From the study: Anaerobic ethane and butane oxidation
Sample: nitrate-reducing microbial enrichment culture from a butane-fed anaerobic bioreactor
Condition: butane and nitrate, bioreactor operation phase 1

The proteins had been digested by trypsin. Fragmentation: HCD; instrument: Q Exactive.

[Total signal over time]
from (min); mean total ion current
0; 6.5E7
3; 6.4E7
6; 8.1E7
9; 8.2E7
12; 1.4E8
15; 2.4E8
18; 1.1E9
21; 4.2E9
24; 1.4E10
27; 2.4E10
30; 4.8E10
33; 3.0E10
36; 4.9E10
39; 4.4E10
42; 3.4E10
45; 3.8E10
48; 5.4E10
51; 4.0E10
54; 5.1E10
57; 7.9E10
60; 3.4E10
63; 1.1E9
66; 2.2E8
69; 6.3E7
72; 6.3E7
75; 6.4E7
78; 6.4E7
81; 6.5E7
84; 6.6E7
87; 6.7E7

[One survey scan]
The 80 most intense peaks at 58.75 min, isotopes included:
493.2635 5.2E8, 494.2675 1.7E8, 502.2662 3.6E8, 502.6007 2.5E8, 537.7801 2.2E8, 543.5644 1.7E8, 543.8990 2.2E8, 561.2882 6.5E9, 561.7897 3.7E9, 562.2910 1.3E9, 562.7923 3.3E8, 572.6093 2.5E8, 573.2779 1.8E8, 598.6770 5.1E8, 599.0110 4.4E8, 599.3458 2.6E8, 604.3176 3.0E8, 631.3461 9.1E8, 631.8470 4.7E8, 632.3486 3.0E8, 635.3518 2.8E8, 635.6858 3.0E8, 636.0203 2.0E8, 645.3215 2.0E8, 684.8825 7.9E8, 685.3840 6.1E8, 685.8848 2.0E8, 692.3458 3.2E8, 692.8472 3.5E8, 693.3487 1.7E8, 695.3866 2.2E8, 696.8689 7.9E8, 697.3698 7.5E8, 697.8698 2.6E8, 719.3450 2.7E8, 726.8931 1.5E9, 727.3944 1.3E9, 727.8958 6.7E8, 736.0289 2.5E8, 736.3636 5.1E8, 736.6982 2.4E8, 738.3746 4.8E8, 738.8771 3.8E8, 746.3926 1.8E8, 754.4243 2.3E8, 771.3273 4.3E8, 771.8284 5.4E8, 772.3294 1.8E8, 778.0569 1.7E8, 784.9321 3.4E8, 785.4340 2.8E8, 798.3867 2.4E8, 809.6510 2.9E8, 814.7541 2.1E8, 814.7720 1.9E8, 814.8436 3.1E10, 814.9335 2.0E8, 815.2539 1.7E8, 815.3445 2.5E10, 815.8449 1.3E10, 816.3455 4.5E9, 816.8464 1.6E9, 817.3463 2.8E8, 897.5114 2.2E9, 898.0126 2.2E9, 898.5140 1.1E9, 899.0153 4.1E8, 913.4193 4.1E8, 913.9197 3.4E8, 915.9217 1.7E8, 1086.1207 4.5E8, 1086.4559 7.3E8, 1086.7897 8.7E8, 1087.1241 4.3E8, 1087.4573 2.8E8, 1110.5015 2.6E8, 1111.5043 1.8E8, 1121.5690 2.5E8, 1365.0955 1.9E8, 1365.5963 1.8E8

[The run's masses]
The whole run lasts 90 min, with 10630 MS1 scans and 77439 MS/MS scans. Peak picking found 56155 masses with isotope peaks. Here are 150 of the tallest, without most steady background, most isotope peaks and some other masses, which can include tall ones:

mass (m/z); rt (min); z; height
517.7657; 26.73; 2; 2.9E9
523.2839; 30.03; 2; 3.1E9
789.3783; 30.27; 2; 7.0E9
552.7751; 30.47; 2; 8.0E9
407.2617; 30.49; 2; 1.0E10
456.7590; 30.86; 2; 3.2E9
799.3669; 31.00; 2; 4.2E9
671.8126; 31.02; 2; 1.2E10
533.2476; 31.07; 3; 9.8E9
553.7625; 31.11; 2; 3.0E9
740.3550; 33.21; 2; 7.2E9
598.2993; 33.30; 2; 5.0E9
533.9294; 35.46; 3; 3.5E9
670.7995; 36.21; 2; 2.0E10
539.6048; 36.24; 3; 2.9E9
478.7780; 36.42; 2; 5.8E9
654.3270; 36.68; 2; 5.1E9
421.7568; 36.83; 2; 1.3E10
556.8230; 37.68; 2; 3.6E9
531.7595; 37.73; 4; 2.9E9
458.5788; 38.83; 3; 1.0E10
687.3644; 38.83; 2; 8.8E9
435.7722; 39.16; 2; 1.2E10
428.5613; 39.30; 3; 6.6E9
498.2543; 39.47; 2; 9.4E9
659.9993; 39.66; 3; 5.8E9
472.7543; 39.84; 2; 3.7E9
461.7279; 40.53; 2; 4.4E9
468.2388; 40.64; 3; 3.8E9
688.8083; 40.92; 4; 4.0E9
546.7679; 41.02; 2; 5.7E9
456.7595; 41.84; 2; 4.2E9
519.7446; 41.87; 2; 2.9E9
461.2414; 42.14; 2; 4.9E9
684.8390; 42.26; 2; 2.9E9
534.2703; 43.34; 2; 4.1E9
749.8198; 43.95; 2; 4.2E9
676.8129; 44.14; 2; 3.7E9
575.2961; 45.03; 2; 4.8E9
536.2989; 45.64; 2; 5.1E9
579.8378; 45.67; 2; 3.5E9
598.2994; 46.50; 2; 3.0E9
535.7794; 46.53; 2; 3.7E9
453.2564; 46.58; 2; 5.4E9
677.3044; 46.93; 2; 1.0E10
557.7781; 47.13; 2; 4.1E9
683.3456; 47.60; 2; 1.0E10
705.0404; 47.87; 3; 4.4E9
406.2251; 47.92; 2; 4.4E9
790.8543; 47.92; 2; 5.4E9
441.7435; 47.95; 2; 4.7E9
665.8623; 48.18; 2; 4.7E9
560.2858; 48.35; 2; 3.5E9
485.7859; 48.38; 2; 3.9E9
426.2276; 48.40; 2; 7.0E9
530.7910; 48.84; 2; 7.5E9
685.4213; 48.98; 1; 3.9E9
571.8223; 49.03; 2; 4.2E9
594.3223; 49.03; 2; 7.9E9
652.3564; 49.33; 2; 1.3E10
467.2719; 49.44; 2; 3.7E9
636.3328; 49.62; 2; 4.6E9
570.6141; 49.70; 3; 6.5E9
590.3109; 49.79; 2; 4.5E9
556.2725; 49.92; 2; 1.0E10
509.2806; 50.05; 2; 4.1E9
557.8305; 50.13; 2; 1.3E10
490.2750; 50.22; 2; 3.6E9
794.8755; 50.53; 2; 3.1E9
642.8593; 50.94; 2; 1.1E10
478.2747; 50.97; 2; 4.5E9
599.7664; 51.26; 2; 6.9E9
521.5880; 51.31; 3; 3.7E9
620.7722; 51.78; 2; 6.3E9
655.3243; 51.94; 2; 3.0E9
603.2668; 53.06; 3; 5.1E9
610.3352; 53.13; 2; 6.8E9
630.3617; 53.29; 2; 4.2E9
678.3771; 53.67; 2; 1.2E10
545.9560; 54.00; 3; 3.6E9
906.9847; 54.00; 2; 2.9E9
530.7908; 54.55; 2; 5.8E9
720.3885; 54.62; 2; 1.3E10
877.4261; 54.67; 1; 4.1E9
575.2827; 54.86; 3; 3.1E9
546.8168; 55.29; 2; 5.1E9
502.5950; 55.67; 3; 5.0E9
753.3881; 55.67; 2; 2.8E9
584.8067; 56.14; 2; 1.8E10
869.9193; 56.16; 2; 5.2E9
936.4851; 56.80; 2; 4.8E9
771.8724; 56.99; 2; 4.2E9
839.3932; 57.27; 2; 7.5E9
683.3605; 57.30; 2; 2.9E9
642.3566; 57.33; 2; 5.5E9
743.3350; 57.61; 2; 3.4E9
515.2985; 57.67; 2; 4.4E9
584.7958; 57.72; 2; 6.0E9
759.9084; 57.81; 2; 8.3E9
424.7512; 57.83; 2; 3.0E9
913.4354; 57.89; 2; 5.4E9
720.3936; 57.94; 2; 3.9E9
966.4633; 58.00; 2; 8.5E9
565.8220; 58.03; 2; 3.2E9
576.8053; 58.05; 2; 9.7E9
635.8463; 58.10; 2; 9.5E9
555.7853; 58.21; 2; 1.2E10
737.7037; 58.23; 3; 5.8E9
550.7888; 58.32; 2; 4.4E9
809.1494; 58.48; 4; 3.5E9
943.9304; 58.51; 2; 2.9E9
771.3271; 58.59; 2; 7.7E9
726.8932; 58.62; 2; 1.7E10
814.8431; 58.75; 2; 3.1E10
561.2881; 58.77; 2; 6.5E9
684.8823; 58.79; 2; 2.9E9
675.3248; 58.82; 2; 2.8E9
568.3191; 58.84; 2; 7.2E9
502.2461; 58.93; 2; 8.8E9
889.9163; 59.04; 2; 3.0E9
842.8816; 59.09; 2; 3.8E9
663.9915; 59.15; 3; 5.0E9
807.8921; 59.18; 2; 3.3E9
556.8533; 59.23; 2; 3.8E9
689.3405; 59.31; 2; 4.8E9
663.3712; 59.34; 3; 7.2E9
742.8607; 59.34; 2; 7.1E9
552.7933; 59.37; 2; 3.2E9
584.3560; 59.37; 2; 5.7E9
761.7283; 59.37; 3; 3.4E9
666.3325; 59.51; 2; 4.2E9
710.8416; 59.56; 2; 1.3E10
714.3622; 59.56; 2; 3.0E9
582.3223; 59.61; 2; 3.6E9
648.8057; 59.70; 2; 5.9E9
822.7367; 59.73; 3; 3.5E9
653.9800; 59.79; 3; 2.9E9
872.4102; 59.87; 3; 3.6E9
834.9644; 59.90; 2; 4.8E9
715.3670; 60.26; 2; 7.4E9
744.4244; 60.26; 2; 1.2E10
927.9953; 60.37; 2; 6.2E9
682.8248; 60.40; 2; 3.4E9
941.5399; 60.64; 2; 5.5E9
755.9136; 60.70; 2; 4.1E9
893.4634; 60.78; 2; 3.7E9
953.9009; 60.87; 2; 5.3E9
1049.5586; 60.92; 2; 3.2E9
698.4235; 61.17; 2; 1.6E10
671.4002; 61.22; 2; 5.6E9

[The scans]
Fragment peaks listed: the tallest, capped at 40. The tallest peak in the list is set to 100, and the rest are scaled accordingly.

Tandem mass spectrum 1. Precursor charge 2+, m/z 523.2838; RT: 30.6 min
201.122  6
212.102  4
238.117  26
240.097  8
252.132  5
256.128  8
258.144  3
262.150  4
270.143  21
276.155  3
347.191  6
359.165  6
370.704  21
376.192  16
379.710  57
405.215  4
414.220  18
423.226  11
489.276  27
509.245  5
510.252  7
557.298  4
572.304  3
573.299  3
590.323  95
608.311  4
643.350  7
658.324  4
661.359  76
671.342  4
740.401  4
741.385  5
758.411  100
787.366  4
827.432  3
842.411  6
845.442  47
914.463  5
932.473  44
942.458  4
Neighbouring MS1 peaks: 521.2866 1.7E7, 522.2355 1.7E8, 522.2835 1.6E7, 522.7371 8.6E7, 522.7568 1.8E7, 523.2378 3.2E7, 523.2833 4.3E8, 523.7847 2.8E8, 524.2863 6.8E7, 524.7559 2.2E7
Candidates, best first:
  LSSPATLNSR (confidence 0.99)
Peak labels:
201.122  b2
238.117  internal SPA-H2O
256.128  internal SPA
262.150  y2
270.143  b3-H2O
359.165  y3-NH3
370.704  y7-H2O++
376.192  y3
379.710  y7++
414.220  y8-H2O++
423.226  y8++
489.276  y4
573.299  y5-NH3
590.323  y5
643.350  y6-H2O
661.359  y6
740.401  y7-H2O
741.385  y7-NH3
758.411  y7
827.432  y8-H2O
845.442  y8
914.463  y9-H2O
932.473  y9

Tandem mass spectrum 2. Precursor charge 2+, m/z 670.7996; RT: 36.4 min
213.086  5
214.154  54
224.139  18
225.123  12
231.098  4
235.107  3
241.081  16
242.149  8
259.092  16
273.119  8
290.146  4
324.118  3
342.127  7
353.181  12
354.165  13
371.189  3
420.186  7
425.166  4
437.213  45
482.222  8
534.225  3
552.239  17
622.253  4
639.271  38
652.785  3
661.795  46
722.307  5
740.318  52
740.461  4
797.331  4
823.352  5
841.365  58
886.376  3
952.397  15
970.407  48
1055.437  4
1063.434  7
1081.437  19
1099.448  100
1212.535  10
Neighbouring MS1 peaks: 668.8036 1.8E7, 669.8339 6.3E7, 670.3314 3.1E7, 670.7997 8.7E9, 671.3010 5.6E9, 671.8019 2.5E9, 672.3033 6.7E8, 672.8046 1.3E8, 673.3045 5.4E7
Candidates, best first:
  QIEETTSDFDR (confidence 0.99)
Peak labels:
213.086  internal ET-H2O
214.154  a2
224.139  b2-H2O
225.123  b2-NH3
231.098  internal ET
241.081  internal EE-H2O
242.149  b2
259.092  internal EE
273.119  y2-NH3
290.146  y2
353.181  b3-H2O
354.165  b3-NH3
371.189  b3
420.186  y3-NH3
437.213  y3
482.222  b4-H2O
534.225  y4-H2O
552.239  y4
639.271  y5
661.795  prec-H2O++
722.307  y6-H2O
740.318  y6
823.352  y7-H2O
841.365  y7
886.376  b8-H2O
952.397  y8-H2O
970.407  y8
1081.437  y9-H2O
1099.448  y9
1212.535  y10

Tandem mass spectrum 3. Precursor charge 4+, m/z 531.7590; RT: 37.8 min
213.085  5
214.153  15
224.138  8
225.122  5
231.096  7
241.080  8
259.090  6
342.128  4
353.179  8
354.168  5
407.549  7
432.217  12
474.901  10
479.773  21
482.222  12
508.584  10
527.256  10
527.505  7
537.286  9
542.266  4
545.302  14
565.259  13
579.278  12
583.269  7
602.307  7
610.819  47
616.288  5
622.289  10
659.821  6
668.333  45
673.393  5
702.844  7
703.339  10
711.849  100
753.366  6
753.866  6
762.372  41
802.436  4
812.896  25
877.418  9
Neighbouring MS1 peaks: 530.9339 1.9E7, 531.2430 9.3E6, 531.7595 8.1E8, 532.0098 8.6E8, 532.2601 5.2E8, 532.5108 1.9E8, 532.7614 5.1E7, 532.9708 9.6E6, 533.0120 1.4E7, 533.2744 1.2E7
Candidates, best first:
  QIEETTSDFDREKLQER (confidence 0.99)
Peak labels:
213.085  internal ET-H2O
214.153  a2
224.138  b2-H2O
225.122  b2-NH3
231.096  internal ET
241.080  internal EE-H2O
259.090  internal EE
353.179  b3-H2O
354.168  b3-NH3
407.549  y9+++
432.217  y3
474.901  y11+++
479.773  y7++
482.222  b4-H2O
508.584  y12+++
527.256  prec-H2O++++
527.505  prec-NH3++++
537.286  y8++
542.266  y13+++
545.302  y4
583.269  b5-H2O
602.307  y9-NH3++
610.819  y9++
659.821  y10-NH3++
668.333  y10++
673.393  y5
702.844  y11-H2O++
703.339  y11-NH3++
711.849  y11++
753.366  y12-H2O++
753.866  y12-NH3++
762.372  y12++
802.436  y6
812.896  y13++
877.418  y14++

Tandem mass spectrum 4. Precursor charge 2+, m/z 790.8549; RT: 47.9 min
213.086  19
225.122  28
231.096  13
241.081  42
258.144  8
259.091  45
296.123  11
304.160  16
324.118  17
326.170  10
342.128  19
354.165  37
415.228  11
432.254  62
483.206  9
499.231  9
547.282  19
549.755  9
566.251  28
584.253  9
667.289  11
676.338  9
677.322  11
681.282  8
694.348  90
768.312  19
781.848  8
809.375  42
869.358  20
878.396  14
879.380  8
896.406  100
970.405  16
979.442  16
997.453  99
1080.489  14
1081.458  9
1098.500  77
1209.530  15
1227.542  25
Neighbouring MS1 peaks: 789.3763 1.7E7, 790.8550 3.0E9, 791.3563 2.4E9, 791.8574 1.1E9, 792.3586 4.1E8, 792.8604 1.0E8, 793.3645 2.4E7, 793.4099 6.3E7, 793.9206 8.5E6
Candidates, best first:
  [Gln->pyro-Glu]-QIEETTSDFDREK (confidence 0.99)
Peak labels:
213.086  internal ET-H2O
225.122  b2
231.096  internal ET
241.081  internal EE-H2O
258.144  y2-H2O
259.091  internal EE
326.170  a3
354.165  b3
415.228  y3-NH3
432.254  y3
483.206  b4
499.231  y8++
547.282  y4
549.755  y9++
584.253  b5
667.289  b6-H2O
676.338  y5-H2O
677.322  y5-NH3
694.348  y5
781.848  prec-H2O++
809.375  y6
878.396  y7-H2O
879.380  y7-NH3
896.406  y7
979.442  y8-H2O
997.453  y8
1080.489  y9-H2O
1098.500  y9
1209.530  y10-H2O
1227.542  y10

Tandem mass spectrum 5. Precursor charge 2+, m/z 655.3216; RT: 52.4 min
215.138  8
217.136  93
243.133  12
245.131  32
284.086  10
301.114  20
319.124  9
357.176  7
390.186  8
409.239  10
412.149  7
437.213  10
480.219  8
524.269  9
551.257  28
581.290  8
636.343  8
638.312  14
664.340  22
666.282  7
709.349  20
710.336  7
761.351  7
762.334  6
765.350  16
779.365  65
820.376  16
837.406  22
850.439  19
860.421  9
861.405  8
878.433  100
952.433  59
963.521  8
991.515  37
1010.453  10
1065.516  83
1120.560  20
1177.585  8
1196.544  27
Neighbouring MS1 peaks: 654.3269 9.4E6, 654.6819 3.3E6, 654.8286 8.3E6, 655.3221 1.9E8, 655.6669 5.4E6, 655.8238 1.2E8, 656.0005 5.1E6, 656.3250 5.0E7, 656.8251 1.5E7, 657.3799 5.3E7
Candidates, best first:
  LGEHNIDVLEGN (confidence 0.99)
Peak labels:
215.138  internal LE-CO
243.133  internal LE
301.114  y3-H2O
319.124  y3
390.186  b7++
437.213  b4
480.219  internal HNID
551.257  b5
636.343  a6
664.340  b6
761.351  b7-H2O
762.334  b7-NH3
779.365  b7
850.439  a8
860.421  b8-H2O
861.405  b8-NH3
878.433  b8
963.521  a9
991.515  b9
1120.560  b10
1177.585  b11
1196.544  y11

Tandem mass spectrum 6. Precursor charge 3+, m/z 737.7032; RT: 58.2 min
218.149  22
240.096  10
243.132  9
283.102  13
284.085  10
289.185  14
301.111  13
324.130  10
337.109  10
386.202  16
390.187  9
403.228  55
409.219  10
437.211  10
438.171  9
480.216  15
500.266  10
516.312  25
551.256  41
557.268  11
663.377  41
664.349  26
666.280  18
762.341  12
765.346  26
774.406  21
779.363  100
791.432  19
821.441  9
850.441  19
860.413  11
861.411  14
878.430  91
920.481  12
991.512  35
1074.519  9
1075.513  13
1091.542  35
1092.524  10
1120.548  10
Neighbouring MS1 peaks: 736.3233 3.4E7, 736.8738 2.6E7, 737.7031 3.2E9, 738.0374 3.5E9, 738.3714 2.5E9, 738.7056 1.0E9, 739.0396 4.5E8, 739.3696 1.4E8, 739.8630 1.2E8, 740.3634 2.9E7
Compared with scan 5, the neutral mass is about 901.46 Da heavier. The peaks in common include that scan's b4, b5, b7, b7++, b8, b9 and b10.
Candidates, best first:
  LGEHNIDVLEGNEQFINAAK (confidence 0.99)
Peak labels:
218.149  y2
243.132  internal LE
283.102  internal EGN-H2O
289.185  y3
301.111  internal EGN
324.130  internal GEH
386.202  y4-NH3
390.187  b7++
403.228  y4
409.219  a4
437.211  b4
438.171  internal GEHN
480.216  internal HNID
516.312  y5
551.256  b5
663.377  y6
762.341  b7-NH3
774.406  y7-NH3
779.363  b7
791.432  y7
850.441  a8
860.413  b8-H2O
861.411  b8-NH3
878.430  b8
920.481  y8
991.512  b9
1074.519  y10-NH3
1091.542  y10
1120.548  b10

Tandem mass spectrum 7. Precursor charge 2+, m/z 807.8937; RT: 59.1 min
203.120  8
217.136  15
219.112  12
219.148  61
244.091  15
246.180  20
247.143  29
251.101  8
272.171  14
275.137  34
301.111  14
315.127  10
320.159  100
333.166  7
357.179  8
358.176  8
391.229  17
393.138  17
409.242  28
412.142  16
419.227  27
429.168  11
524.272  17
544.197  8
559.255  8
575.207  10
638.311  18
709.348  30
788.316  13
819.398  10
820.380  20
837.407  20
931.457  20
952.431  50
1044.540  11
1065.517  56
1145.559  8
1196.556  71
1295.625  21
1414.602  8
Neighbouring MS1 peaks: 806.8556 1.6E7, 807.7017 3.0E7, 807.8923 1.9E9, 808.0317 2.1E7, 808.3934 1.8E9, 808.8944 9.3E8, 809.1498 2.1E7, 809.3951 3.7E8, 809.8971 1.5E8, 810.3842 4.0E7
Candidates, best first:
  TAFVMLDQANDYVK (confidence 0.99)
Peak labels:
219.112  internal AF
219.148  internal FV-CO
244.091  internal DQ
246.180  y2
247.143  internal FV
301.111  internal AND
315.127  internal DQA
320.159  b3
391.229  y3-H2O
393.138  internal NDY
409.242  y3
419.227  b4
429.168  internal DQAN
524.272  y4
638.311  y5
709.348  y6
819.398  y7-H2O
820.380  y7-NH3
837.407  y7
952.431  y8
1065.517  y9
1196.556  y10
1295.625  y11

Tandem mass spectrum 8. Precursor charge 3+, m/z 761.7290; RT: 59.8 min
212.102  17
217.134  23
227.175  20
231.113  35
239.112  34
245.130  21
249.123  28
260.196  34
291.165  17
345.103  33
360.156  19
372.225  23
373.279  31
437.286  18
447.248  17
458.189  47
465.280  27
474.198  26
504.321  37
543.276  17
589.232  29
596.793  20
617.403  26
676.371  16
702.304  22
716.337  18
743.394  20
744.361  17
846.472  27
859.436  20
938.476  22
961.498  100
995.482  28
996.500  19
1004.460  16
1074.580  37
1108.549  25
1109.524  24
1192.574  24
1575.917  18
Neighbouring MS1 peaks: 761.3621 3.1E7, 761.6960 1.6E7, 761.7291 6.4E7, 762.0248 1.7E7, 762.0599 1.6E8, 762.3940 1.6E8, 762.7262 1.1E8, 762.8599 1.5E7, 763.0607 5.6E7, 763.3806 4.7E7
Candidates, best first:
  IITHPNFNGNTLDNDIMLIK (confidence 0.99)
Peak labels:
212.102  internal PN
217.134  internal IM-CO
227.175  b2
239.112  internal TH
245.130  internal IM
260.196  y2
345.103  internal DND
360.156  internal DIM
373.279  y3
437.286  a4
458.189  internal LDND
465.280  b4
474.198  internal NDIM
504.321  y4
596.793  b11-NH3++
617.403  y5
676.371  b6
846.472  y7
961.498  y8
1074.580  y9
1108.549  b10
1192.574  b11-NH3

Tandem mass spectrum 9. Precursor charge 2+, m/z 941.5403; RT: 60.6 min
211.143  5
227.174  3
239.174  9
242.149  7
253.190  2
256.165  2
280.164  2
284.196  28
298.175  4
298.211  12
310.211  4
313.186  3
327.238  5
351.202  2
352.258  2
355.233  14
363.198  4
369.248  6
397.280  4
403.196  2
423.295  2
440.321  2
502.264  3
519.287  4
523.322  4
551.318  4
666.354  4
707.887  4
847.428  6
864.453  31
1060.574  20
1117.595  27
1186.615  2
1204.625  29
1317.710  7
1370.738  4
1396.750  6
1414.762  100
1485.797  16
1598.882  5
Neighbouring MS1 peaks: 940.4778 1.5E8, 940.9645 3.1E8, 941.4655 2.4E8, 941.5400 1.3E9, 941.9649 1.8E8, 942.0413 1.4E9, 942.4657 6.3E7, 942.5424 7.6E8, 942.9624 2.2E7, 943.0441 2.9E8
Candidates, best first:
  VAILAPLSGPVPTFGVSTR (confidence 0.99)
Peak labels:
211.143  internal PL
227.174  internal IL
280.164  internal PLS-H2O
284.196  b3
298.175  internal PLS
298.211  internal AIL
351.202  internal GPVP
363.198  y3
369.248  internal AILA
397.280  b4
403.196  internal PTFG
502.264  y5-NH3
519.287  y5
551.318  internal PLSGPV
666.354  y6
707.887  y14++
847.428  y8-NH3
864.453  y8
1060.574  y10
1117.595  y11
1186.615  y12-H2O
1204.625  y12
1317.710  y13
1396.750  y14-H2O
1414.762  y14
1485.797  y15
1598.882  y16

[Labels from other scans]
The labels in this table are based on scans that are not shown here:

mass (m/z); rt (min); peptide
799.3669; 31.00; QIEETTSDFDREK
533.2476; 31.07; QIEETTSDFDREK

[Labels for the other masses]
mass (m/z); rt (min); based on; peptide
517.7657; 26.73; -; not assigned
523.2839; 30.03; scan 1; LSSPATLNSR
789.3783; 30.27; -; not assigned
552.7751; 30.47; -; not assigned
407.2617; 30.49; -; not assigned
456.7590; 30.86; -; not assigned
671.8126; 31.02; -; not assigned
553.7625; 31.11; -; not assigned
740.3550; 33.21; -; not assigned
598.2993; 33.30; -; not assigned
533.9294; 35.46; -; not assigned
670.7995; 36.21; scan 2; QIEETTSDFDR
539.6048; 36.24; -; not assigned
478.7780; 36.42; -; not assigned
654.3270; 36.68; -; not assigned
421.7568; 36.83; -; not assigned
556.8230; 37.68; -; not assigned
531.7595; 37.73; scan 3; QIEETTSDFDREKLQER
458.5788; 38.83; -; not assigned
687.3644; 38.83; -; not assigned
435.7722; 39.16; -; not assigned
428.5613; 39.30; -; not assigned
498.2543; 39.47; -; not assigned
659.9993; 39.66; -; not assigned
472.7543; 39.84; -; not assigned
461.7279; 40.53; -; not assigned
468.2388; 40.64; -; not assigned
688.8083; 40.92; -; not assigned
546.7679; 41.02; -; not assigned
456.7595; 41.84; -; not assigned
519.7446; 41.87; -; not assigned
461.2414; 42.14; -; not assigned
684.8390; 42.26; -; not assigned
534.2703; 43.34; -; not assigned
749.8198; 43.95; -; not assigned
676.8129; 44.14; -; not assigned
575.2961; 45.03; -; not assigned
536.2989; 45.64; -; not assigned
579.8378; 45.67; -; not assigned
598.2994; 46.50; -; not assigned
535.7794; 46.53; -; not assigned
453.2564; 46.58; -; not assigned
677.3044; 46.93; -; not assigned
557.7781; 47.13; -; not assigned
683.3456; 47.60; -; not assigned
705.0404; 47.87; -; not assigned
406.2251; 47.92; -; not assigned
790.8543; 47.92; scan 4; [Gln->pyro-Glu]-QIEETTSDFDREK
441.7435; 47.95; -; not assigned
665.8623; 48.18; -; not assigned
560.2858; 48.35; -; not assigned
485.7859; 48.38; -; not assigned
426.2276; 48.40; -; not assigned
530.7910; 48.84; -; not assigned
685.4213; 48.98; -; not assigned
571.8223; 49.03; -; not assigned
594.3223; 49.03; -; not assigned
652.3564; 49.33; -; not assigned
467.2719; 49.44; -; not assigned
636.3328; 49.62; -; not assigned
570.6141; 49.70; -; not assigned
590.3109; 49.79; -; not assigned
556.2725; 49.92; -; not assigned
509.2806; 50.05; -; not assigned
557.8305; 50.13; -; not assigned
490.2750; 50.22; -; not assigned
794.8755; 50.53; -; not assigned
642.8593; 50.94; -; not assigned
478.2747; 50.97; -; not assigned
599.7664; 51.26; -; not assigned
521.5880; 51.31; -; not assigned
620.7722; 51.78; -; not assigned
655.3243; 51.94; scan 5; LGEHNIDVLEGN
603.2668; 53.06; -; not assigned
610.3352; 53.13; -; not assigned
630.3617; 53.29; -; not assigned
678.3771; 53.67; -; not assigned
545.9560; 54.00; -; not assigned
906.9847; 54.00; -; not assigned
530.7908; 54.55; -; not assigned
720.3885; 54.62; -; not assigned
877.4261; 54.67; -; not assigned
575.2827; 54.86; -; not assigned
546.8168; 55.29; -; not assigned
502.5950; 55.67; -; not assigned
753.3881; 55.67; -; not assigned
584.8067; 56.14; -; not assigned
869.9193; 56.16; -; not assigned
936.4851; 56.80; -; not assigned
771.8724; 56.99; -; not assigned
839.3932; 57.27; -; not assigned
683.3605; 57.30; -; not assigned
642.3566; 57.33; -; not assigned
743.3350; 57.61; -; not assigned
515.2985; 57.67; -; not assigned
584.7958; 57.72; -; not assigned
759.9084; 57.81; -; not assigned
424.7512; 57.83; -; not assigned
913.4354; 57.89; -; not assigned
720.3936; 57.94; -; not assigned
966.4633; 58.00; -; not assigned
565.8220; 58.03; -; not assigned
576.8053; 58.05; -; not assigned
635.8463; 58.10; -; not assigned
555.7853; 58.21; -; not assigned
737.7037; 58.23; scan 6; LGEHNIDVLEGNEQFINAAK
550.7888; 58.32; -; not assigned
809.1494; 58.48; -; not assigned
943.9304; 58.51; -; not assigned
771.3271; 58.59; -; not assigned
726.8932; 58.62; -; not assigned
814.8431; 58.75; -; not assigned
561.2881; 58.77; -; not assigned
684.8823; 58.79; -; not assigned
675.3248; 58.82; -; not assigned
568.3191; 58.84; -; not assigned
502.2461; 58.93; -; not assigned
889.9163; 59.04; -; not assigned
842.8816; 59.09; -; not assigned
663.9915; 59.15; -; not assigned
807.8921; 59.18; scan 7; TAFVMLDQANDYVK
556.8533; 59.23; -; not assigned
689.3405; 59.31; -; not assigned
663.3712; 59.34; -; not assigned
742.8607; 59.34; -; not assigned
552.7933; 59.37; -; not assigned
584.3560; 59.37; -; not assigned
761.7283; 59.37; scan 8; IITHPNFNGNTLDNDIMLIK
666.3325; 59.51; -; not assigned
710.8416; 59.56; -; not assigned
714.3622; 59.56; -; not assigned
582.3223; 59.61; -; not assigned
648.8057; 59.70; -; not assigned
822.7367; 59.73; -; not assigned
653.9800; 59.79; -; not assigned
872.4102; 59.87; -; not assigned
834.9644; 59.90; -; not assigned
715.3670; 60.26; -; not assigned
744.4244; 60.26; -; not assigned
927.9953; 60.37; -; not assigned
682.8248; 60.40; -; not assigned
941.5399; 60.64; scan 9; VAILAPLSGPVPTFGVSTR
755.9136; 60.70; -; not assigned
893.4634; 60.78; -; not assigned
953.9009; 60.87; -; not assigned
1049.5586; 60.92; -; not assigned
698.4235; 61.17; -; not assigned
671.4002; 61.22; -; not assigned